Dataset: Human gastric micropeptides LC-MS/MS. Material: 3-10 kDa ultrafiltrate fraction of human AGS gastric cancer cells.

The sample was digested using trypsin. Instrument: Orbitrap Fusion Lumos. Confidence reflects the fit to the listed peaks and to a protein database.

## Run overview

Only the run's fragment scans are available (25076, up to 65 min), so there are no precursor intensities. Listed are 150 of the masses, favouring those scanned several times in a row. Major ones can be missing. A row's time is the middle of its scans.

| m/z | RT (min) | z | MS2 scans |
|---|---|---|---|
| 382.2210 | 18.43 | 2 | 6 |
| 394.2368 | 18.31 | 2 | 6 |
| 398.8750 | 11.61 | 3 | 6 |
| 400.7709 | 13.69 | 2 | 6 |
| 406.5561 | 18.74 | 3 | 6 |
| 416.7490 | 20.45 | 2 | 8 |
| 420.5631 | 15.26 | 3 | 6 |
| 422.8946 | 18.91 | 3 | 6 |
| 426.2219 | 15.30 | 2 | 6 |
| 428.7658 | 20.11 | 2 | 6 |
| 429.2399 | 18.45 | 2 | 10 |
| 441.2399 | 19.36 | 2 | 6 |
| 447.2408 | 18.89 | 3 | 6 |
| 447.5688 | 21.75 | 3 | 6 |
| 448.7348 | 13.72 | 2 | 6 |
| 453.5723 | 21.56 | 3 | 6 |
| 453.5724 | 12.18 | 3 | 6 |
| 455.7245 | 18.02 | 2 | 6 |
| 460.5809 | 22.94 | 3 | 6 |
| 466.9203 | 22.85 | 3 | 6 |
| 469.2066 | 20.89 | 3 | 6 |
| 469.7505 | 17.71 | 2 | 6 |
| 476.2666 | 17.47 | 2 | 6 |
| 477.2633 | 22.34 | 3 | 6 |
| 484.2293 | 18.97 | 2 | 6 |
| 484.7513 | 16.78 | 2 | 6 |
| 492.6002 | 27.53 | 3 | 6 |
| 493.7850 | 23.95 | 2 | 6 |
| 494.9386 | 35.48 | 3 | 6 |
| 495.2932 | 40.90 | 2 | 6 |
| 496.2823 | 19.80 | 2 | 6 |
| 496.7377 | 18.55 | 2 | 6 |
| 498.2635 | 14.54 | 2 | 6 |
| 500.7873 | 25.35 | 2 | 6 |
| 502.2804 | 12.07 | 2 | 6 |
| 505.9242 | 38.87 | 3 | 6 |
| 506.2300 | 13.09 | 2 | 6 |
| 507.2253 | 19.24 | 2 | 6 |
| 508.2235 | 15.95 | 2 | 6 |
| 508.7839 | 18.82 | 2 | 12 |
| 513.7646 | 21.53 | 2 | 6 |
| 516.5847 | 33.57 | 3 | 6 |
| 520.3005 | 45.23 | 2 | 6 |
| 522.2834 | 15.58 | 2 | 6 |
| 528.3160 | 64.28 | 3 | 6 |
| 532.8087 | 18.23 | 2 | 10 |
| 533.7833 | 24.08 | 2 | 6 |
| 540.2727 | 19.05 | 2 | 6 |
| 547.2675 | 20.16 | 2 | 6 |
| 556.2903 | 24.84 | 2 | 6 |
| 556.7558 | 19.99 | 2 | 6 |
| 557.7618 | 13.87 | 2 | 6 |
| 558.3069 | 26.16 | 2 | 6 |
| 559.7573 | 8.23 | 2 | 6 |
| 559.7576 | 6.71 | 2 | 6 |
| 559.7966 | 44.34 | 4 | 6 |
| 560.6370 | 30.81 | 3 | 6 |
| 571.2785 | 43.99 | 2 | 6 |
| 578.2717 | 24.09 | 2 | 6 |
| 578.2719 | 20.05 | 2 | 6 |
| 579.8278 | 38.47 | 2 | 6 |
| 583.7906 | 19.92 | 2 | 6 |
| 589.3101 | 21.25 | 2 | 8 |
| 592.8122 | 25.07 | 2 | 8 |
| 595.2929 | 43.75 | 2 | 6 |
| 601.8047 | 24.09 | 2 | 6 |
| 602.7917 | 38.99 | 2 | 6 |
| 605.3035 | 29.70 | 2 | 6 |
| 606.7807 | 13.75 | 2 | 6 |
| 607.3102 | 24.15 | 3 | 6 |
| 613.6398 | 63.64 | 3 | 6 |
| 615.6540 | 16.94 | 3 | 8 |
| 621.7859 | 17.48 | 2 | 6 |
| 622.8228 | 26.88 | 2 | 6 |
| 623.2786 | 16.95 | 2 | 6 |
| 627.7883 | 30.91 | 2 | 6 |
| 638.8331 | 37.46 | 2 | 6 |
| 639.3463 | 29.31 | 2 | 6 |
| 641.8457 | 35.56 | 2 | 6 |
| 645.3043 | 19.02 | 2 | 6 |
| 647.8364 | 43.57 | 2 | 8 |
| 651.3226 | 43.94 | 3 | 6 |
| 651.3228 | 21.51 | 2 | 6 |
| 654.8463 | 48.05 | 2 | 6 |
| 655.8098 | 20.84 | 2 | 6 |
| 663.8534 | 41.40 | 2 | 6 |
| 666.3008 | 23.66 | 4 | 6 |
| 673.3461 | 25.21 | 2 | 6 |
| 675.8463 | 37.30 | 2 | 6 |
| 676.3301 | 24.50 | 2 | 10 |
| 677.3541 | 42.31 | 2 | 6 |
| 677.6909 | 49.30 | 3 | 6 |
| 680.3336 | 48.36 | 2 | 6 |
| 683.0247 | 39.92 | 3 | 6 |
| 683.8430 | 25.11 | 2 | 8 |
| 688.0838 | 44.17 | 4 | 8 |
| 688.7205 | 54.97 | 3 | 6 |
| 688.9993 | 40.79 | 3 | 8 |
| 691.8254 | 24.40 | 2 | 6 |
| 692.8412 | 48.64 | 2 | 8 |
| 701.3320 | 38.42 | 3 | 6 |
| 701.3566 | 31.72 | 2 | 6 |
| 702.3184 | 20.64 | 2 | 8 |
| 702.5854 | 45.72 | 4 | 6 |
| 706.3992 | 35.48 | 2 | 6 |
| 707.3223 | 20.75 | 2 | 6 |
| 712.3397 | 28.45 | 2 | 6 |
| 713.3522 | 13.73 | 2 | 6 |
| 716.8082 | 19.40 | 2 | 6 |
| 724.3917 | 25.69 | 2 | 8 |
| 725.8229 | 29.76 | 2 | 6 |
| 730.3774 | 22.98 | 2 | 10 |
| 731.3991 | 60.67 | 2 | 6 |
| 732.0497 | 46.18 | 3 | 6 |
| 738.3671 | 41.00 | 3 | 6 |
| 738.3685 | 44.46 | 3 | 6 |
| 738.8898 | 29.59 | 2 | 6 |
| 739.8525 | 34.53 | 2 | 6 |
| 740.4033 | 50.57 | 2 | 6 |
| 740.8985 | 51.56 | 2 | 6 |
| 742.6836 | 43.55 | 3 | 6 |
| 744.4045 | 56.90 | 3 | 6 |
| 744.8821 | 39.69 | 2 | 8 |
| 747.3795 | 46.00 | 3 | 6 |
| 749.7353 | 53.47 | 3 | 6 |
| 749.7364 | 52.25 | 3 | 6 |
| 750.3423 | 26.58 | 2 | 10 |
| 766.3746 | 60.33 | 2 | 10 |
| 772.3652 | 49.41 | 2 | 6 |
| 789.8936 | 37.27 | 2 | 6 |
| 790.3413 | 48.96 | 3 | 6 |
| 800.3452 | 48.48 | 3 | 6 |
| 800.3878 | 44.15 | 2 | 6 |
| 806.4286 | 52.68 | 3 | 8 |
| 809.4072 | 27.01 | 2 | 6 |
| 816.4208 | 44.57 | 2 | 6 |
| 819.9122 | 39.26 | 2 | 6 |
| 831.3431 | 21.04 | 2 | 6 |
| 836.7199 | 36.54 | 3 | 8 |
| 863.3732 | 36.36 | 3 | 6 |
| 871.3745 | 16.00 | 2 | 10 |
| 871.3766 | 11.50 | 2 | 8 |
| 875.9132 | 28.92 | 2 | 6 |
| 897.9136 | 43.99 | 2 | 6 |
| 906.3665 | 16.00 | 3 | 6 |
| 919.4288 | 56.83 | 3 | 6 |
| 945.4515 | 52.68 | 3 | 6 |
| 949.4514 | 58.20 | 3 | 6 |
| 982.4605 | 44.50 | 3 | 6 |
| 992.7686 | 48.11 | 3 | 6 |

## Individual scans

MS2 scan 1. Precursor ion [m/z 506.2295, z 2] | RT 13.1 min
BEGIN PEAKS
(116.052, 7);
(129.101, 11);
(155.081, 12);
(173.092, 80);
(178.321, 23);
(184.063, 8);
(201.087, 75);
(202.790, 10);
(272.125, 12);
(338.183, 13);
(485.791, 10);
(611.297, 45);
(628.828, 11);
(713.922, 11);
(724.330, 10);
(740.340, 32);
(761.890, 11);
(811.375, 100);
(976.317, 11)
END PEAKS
Identified fragments: 173.092 a2, 201.087 b2, 272.125 b3, 338.183 y2, 611.297 y4, 740.340 y5, 811.375 y6
Candidates:
1. AEAESWYR: confident
From: Keratin, type II cuticular Hb6 (KRT86, O43790) (or a close relative), a common contaminant

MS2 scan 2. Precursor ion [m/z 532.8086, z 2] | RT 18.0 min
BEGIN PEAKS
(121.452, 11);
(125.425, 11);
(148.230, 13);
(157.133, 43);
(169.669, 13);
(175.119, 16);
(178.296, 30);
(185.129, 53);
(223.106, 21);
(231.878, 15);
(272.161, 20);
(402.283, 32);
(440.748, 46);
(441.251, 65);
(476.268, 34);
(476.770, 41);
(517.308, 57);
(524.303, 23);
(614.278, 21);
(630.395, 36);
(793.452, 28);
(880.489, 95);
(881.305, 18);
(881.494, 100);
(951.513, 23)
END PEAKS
Identified fragments: 157.133 a2, 175.119 y1, 185.129 b2, 272.161 b3, 402.283 y3, 440.748 y7++, 476.268 y8++, 517.308 y4, 524.303 parent-NH3++, 630.395 y5, 793.452 y6, 880.489 y7, 881.494 y7 isotope, 951.513 y8
Candidates:
1. LASYLDKVR: confident
From: Keratin, type I cytoskeletal 10 (KRT10, P13645) (or a close relative), a common contaminant

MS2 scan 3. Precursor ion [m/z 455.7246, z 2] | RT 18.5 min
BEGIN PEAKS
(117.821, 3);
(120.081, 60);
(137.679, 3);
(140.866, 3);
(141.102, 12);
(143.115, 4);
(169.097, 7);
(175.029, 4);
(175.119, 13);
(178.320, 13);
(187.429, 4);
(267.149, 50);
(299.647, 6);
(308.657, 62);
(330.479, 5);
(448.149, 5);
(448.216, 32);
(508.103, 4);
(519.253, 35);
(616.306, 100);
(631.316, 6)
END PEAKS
Identified fragments: 120.081 F immonium, 141.102 int PA-CO, 169.097 int PA, 175.119 y1, 267.149 a2, 308.657 y6++, 448.216 y4, 519.253 y5, 616.306 y6
Candidates:
1. FFPASADR: fairly confident
From: Protein disulfide-isomerase (P4HB, P07237)

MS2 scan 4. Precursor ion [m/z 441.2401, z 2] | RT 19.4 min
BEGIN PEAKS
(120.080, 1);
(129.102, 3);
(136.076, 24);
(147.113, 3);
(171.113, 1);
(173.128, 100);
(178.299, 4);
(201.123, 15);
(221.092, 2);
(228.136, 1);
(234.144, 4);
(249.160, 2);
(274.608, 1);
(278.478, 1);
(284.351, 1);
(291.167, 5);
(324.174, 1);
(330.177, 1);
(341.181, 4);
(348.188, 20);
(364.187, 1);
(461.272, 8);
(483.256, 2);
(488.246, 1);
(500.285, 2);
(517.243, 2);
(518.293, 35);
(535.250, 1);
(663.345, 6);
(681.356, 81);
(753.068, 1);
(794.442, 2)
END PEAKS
Identified fragments: 129.102 y1-H2O, 136.076 Y immonium, 147.113 y1, 171.113 int GL, 173.128 a2, 201.123 b2, 221.092 int YG, 228.136 int GLG, 234.144 y2, 291.167 y3, 330.177 y4-H2O, 341.181 y7++, 348.188 y4, 364.187 b3, 461.272 y5, 500.285 y6-H2O, 518.293 y6, 663.345 y7-H2O, 681.356 y7, 794.442 y8
Candidates:
1. SLYGLGGSK: confident
From: Keratin, type II cytoskeletal 6A (KRT6A, P02538) (or a close relative), a common contaminant

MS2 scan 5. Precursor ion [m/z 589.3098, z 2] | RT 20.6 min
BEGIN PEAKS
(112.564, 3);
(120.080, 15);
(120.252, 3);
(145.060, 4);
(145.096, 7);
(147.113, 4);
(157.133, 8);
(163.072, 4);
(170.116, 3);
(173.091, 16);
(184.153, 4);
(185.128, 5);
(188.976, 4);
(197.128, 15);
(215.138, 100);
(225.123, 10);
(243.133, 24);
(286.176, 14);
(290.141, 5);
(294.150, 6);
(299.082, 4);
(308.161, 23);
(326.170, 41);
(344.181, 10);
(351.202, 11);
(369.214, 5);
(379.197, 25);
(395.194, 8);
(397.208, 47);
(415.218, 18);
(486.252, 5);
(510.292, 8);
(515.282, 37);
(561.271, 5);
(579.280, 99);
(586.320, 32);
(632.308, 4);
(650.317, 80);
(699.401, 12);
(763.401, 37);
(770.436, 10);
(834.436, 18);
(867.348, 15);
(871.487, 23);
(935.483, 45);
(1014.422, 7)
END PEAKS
Identified fragments: 145.096 int TA-CO, 147.113 y1, 157.133 int AL-CO, 173.091 int TA, 185.128 int AL, 215.138 a2, 225.123 b2-H2O, 243.133 b2, 286.176 int ITA, 290.141 y5++, 294.150 y2, 326.170 b3-H2O, 344.181 b3, 369.214 int LAPS, 395.194 y3, 397.208 b4-H2O, 415.218 b4, 510.292 b5-H2O, 515.282 y5-CH4SO, 561.271 y5-H2O, 579.280 y5, 586.320 y6-CH4SO, 632.308 y6-H2O, 650.317 y6, 699.401 y7-CH4SO, 763.401 y7, 770.436 y8-CH4SO, 834.436 y8, 871.487 y9-CH4SO, 935.483 y9
Candidates:
1. EITALAPSTM[Oxidation]K: confident
From: Actin, cytoplasmic 2 (ACTG1, P63261) (or a close relative)

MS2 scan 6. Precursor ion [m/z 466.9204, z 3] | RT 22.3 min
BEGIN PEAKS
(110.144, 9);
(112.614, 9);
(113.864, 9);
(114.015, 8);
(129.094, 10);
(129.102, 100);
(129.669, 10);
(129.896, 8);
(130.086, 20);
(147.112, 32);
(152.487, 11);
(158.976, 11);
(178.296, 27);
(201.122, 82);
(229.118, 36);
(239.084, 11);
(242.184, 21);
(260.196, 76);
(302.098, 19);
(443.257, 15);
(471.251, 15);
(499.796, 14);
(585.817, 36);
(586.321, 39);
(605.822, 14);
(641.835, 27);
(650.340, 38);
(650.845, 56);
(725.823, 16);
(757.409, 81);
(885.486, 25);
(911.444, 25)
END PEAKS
Identified fragments: 129.102 y1-H2O, 130.086 y1-NH3, 147.112 y1, 201.122 a2, 229.118 b2, 242.184 y2-H2O, 260.196 y2, 302.098 int EGD, 443.257 y8++, 499.796 y9++, 585.817 y11++, 586.321 y11++ isotope, 641.835 y12-NH3++, 650.340 y12++, 650.845 y12++ isotope, 757.409 y7
Candidates:
1. VEGDLKGPEVDIK: tentative
2. VEGDLKGPEVDLK: tentative
These differ only by I and L, which have the same mass.
From: Neuroblast differentiation-associated protein AHNAK (AHNAK, Q09666)

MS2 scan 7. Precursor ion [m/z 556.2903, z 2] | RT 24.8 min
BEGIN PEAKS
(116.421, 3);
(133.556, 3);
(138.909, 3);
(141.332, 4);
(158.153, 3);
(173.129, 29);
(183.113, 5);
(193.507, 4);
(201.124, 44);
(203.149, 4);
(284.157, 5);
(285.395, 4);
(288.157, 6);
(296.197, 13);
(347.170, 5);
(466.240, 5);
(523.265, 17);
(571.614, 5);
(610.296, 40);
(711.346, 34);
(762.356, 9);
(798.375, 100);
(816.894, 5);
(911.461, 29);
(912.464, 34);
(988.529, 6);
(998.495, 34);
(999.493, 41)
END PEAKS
Identified fragments: 173.129 a2, 183.113 b2-H2O, 201.124 b2, 288.157 int SIS, 296.197 b3-H2O, 347.170 y7-H2O++, 466.240 y4, 523.265 y5, 610.296 y6, 711.346 y7, 798.375 y8, 911.461 y9, 998.495 y10, 999.493 y10 isotope
Candidates:
1. ISISTSGGSFR: confident
From: Keratin, type II cytoskeletal 5 (KRT5, P13647) (or a close relative), a common contaminant

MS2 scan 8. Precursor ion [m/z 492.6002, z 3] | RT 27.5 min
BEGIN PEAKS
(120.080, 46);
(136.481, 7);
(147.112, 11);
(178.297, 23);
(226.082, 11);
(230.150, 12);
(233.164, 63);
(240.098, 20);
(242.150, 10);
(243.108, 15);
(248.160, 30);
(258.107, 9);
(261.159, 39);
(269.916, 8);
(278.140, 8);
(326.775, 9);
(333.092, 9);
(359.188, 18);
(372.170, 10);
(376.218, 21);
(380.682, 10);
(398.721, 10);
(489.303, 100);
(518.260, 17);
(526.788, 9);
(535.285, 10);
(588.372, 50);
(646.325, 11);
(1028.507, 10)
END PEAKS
Identified fragments: 120.080 F immonium, 147.112 y1, 230.150 y2-H2O, 233.164 a2, 240.098 int EQ-H2O, 242.150 int LQ, 243.108 int QN, 248.160 y2, 258.107 int EQ, 261.159 b2, 376.218 y3, 489.303 y4, 518.260 b4, 535.285 y9-NH3++, 588.372 y5, 646.325 b5
Candidates:
1. FLEQQNQVLQTK: confident
From: Keratin, type II cytoskeletal 1 (KRT1, P04264) (or a close relative), a common contaminant

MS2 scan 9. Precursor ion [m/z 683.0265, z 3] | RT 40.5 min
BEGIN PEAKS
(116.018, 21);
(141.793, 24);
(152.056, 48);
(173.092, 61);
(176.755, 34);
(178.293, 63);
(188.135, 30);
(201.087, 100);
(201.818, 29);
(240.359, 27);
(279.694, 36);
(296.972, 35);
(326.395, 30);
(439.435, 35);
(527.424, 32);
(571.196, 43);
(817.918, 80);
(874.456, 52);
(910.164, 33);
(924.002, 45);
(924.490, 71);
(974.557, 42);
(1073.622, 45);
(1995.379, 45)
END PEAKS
Identified fragments: 173.092 a2, 201.087 b2, 817.918 y14++, 874.456 y15++, 924.002 y16++, 974.557 y9, 1073.622 y10
Candidates:
1. AEVIM[Oxidation]NYHVGETVLSLQK: fairly confident
From: Splicing factor 3B subunit 3 (SF3B3, Q15393)

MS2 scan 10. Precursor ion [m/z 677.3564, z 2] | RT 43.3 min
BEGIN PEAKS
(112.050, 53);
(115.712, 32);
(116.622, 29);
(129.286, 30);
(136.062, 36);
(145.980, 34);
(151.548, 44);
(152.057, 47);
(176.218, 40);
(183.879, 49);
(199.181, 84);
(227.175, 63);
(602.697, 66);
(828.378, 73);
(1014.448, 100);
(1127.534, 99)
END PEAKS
Identified fragments: 199.181 a2, 227.175 b2, 828.378 y7, 1014.448 y8, 1127.534 y9
Candidates:
1. LIIWDSYTTNK: fairly confident
From: Guanine nucleotide-binding protein G(I)/G(S)/G(T) subunit beta-2 (GNB2, P62879) (or a close relative)

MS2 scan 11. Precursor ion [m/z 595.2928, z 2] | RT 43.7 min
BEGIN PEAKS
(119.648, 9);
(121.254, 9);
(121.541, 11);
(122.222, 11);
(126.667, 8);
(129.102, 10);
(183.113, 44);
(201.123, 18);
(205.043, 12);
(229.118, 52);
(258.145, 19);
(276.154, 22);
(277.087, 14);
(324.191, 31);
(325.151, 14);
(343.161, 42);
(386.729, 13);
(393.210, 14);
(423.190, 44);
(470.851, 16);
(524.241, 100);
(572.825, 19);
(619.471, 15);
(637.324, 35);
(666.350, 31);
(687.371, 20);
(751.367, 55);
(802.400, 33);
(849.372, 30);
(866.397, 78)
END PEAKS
Identified fragments: 129.102 y1-H2O, 183.113 a2, 201.123 int LD-CO, 229.118 int LD, 258.145 y2-H2O, 276.154 y2, 277.087 int M[Oxidation]E, 324.191 b3, 343.161 int LDN, 423.190 y3, 524.241 y4, 637.324 y5, 666.350 b6, 687.371 y6-CH4SO, 751.367 y6, 802.400 y7-CH4SO, 849.372 y7-NH3, 866.397 y7
Candidates:
1. [Gln->pyro-Glu]-QVLDNLTM[Oxidation]EK: confident
From: Keratin, type I cytoskeletal 9 (KRT9, P35527) (or a close relative), a common contaminant

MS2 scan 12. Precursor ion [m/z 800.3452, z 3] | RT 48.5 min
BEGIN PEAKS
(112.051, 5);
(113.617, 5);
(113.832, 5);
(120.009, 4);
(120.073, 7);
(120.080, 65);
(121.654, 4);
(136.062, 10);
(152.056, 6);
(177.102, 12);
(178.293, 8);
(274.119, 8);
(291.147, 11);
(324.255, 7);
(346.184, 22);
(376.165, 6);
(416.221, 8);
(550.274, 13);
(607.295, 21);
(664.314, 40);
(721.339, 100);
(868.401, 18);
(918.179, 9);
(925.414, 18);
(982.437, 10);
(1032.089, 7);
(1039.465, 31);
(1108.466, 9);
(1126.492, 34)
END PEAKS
Identified fragments: 120.080 F immonium, 346.184 y4, 376.165 b5, 550.274 y6, 607.295 y7, 664.314 y8, 721.339 y9, 868.401 y10, 925.414 y11, 982.437 y12, 1039.465 y13, 1108.466 b15-H2O, 1126.492 y14
Candidates:
1. GGGFGGGSSFGGGSGFSGGGFGGGGFGGGR: fairly confident
From: Keratin, type II cytoskeletal 2 epidermal (KRT2, P35908) (or a close relative), a common contaminant

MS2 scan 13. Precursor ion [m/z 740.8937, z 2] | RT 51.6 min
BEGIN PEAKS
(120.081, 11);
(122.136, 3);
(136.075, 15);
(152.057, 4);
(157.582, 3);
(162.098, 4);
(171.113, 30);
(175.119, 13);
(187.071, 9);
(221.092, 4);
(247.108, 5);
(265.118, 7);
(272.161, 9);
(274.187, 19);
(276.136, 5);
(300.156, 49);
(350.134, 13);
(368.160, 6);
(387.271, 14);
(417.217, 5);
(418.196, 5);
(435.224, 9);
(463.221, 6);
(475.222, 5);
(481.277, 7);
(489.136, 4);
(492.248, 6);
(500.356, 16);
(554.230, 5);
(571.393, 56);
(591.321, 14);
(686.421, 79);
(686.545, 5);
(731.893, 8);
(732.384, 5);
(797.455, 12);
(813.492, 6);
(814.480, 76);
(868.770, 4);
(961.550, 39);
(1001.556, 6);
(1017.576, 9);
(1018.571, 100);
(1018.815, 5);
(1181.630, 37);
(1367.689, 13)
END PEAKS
Identified fragments: 120.081 F immonium, 136.075 Y immonium, 171.113 b2, 175.119 y1, 187.071 int GE, 221.092 int YG, 272.161 a3, 274.187 y2, 276.136 int FQ, 300.156 b3, 350.134 int GEY, 368.160 int YGF, 387.271 y3, 435.224 a4, 463.221 b4, 481.277 y8++, 500.356 y4, 571.393 y5, 591.321 y10++, 686.421 y6, 731.893 parent-H2O++, 732.384 parent-NH3++, 797.455 y7-NH3, 814.480 y7, 961.550 y8, 1018.571 y9, 1181.630 y10, 1367.689 y12
Candidates:
1. LGEYGFQN[Deamidated]ALIVR: confident
From: Albumin (ALB, P02769, Bos taurus), a common contaminant

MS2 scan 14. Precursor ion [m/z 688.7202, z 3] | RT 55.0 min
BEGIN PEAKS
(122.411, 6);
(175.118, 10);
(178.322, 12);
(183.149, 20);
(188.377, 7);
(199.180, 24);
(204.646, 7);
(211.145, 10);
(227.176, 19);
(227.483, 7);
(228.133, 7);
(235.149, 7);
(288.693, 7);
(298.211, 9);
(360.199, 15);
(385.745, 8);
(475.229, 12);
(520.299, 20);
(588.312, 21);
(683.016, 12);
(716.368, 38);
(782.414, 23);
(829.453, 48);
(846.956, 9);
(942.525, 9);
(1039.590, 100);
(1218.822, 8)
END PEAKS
Identified fragments: 175.118 y1, 183.149 int PI-CO, 199.180 a2, 211.145 int PI, 227.176 b2, 298.211 b3, 360.199 y3, 475.229 y4, 520.299 y9++, 588.312 y5, 716.368 y6, 829.453 y7, 1039.590 y9
Candidates:
1. IIAATIENAQPILQIDNAR: confident
From: Keratin, type I cytoskeletal 16 (KRT16, P08779) (or a close relative), a common contaminant

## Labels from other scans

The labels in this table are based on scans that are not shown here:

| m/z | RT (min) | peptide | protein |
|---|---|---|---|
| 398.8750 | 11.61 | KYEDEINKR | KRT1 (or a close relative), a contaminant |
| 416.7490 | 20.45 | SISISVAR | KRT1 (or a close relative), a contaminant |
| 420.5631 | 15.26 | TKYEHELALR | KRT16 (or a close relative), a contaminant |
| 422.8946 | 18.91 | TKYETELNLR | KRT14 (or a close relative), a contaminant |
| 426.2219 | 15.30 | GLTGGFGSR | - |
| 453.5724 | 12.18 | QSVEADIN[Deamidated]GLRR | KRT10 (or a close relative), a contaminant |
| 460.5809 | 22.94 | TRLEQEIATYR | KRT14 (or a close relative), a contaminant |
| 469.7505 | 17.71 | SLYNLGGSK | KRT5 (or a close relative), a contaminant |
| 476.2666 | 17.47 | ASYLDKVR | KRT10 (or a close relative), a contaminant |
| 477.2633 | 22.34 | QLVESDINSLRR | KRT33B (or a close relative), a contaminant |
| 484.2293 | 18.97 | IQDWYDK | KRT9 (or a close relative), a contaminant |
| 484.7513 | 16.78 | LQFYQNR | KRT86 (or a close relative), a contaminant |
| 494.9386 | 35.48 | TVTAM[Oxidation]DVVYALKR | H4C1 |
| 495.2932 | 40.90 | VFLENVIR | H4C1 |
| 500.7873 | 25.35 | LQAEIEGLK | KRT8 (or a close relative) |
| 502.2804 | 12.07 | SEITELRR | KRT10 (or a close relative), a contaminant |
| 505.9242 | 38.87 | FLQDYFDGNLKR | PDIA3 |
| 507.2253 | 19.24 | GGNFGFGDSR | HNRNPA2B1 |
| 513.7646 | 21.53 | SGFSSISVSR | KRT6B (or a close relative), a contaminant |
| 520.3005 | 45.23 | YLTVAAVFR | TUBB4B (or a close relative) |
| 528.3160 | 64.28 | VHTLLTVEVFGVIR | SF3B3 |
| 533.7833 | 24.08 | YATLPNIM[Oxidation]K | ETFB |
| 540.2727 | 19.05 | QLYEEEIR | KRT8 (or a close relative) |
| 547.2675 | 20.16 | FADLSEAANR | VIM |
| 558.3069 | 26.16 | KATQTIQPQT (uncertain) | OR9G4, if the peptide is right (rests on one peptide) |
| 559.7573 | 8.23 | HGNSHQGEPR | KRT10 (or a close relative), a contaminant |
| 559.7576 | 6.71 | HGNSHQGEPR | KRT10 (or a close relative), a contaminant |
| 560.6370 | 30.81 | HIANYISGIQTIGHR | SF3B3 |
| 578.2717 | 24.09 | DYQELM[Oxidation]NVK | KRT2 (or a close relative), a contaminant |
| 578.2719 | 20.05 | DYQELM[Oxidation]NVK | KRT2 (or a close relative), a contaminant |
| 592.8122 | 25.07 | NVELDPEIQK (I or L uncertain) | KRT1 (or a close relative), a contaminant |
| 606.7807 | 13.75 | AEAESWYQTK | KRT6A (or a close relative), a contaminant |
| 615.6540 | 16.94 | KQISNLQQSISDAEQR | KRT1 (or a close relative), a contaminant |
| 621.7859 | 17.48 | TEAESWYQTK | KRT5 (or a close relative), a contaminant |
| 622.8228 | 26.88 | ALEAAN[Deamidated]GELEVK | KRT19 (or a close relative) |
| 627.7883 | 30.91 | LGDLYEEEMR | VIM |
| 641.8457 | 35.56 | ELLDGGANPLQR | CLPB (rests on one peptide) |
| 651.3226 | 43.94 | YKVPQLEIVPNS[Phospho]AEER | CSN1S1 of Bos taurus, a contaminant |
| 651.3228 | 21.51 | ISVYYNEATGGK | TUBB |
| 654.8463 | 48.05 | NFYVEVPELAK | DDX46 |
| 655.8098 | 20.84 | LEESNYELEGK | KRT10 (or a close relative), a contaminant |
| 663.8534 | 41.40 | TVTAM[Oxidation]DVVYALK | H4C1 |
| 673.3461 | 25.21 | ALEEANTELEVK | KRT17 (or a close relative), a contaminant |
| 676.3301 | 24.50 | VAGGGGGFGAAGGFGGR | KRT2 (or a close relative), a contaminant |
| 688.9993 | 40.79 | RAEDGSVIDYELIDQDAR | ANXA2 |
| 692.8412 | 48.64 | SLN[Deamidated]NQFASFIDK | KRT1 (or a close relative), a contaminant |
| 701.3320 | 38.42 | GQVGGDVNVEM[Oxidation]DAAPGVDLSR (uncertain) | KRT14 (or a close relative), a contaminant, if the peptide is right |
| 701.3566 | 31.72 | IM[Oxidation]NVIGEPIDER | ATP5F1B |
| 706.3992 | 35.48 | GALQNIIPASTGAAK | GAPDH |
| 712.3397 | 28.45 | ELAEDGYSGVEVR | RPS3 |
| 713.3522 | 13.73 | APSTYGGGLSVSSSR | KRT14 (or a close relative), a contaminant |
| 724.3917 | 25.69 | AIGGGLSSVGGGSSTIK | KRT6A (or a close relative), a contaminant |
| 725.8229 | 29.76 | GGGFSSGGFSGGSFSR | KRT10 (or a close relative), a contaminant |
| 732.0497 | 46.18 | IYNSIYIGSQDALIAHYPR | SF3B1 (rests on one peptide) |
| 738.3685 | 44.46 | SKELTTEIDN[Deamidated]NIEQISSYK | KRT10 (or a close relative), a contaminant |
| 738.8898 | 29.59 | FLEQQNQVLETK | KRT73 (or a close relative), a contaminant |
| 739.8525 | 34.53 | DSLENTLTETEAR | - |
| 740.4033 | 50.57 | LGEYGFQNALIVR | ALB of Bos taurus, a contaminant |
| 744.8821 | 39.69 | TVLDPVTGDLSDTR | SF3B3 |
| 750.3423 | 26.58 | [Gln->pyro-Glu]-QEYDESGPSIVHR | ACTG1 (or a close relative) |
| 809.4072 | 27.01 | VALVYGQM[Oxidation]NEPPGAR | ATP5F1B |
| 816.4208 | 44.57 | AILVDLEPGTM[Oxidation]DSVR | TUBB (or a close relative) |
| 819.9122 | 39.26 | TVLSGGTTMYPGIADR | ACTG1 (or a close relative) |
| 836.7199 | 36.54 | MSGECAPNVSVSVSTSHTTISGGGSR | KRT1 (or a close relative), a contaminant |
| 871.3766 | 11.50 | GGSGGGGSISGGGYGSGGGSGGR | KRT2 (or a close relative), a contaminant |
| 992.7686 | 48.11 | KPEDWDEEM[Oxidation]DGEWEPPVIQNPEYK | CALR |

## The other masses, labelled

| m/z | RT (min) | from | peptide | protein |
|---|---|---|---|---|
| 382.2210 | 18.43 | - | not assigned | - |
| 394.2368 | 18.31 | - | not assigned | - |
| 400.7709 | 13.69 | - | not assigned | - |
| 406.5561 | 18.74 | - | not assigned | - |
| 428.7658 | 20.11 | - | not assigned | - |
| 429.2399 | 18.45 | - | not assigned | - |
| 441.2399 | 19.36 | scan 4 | SLYGLGGSK | KRT6A (or a close relative), a contaminant |
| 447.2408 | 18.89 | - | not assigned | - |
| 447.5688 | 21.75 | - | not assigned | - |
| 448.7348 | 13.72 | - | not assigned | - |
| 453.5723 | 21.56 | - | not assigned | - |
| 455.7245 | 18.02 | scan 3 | FFPASADR | P4HB |
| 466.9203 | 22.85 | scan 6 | VEGDLKGPEVDIK (I or L uncertain) | AHNAK |
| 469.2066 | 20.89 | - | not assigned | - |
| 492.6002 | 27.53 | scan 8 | FLEQQNQVLQTK | KRT1 (or a close relative), a contaminant |
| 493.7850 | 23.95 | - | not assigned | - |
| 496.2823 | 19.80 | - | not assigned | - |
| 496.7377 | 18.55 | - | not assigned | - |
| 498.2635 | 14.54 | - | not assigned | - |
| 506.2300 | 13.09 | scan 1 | AEAESWYR | KRT86 (or a close relative), a contaminant |
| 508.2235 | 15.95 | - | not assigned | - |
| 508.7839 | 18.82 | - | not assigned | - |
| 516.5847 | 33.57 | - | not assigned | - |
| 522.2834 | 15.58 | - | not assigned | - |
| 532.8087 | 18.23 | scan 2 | LASYLDKVR | KRT10 (or a close relative), a contaminant |
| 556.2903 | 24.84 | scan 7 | ISISTSGGSFR | KRT5 (or a close relative), a contaminant |
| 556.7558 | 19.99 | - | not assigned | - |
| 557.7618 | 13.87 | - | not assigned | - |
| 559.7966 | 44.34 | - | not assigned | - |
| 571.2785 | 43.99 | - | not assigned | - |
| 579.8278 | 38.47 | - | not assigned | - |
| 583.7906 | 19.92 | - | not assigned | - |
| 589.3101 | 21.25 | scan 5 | EITALAPSTM[Oxidation]K | ACTG1 (or a close relative) |
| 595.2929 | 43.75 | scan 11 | [Gln->pyro-Glu]-QVLDNLTM[Oxidation]EK | KRT9 (or a close relative), a contaminant |
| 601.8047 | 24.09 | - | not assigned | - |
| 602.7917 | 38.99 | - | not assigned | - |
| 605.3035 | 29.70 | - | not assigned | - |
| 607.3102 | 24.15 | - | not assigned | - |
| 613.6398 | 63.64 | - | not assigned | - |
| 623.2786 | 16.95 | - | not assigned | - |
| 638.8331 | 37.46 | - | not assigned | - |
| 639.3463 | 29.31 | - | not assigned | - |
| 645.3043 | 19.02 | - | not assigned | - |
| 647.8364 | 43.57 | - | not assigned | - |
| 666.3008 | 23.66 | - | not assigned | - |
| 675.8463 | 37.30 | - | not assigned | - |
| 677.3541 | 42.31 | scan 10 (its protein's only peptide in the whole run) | LIIWDSYTTNK | GNB2 (or a close relative) (rests on one peptide) |
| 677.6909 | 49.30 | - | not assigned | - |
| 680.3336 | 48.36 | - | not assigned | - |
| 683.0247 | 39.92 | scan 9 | AEVIM[Oxidation]NYHVGETVLSLQK | SF3B3 |
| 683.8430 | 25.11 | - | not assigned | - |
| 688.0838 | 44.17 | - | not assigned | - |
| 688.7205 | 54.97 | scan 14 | IIAATIENAQPILQIDNAR | KRT16 (or a close relative), a contaminant |
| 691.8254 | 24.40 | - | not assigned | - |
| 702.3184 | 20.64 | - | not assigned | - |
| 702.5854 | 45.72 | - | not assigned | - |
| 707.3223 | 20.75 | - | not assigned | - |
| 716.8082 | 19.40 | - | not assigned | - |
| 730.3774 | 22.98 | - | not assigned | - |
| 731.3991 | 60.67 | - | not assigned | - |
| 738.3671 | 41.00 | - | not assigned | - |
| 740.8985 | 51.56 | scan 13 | LGEYGFQN[Deamidated]ALIVR | ALB of Bos taurus, a contaminant |
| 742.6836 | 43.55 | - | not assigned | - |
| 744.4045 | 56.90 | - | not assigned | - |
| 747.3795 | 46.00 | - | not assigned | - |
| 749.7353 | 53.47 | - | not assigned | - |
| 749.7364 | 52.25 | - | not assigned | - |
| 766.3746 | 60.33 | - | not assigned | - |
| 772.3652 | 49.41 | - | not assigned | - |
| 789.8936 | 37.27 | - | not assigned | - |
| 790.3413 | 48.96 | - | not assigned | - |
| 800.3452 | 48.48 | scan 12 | GGGFGGGSSFGGGSGFSGGGFGGGGFGGGR | KRT2 (or a close relative), a contaminant |
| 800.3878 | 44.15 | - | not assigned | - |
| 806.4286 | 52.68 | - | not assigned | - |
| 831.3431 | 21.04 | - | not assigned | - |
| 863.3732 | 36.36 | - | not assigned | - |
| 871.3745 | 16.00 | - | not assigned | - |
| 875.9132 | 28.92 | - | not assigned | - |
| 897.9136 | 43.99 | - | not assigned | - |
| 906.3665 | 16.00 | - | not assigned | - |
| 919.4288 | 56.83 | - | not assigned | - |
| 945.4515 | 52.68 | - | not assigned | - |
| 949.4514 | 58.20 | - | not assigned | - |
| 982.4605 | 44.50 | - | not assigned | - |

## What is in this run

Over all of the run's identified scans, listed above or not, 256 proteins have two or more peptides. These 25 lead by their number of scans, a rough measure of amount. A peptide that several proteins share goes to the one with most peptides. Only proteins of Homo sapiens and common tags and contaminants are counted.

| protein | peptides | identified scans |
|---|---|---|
| Keratin, type I cytoskeletal 10 (KRT10, P13645), a common contaminant | 63 | 275 |
| Keratin, type II cytoskeletal 1 (KRT1, P04264), a common contaminant | 73 | 259 |
| Keratin, type II cytoskeletal 2 epidermal (KRT2, P35908), a common contaminant | 51 | 141 |
| Keratin, type I cytoskeletal 9 (KRT9, P35527), a common contaminant | 33 | 87 |
| Trypsin (P00761, Sus scrofa), a common contaminant | 5 | 62 |
| Actin, cytoplasmic 2 (ACTG1, P63261) (or a close relative) | 21 | 53 |
| Myosin-9 (MYH9, P35579) | 39 | 49 |
| Keratin, type I cytoskeletal 14 (KRT14, P02533), a common contaminant | 22 | 49 |
| Keratin, type II cytoskeletal 5 (KRT5, P13647), a common contaminant | 22 | 48 |
| Neuroblast differentiation-associated protein AHNAK (AHNAK, Q09666) | 43 | 45 |
| Splicing factor 3B subunit 3 (SF3B3, Q15393) | 14 | 42 |
| Plectin (PLEC, Q15149) | 37 | 39 |
| Keratin, type I cytoskeletal 16 (KRT16, P08779), a common contaminant | 15 | 34 |
| Keratin, type II cytoskeletal 6A (KRT6A, P02538), a common contaminant | 15 | 33 |
| Vimentin (VIM, P08670) | 20 | 32 |
| Albumin (ALB, P02769, Bos taurus), a common contaminant | 16 | 32 |
| Annexin A2 (ANXA2, P07355) | 20 | 29 |
| Desmoplakin (DSP, P15924) | 21 | 24 |
| Myosin-10 (MYH10, P35580) | 21 | 23 |
| ATP synthase F(1) complex subunit beta, mitochondrial (ATP5F1B, P06576) | 10 | 22 |
| Keratin, type II cytoskeletal 8 (KRT8, P05787) | 16 | 21 |
| Tubulin beta-4B chain (TUBB4B, P68371) | 14 | 19 |
| Keratin, type II cuticular Hb6 (KRT86, O43790) (or a close relative), a common contaminant | 10 | 19 |
| Keratin, type I cuticular Ha3-II (KRT33B, Q14525), a common contaminant | 10 | 18 |
| Junction plakoglobin (JUP, P14923) | 13 | 17 |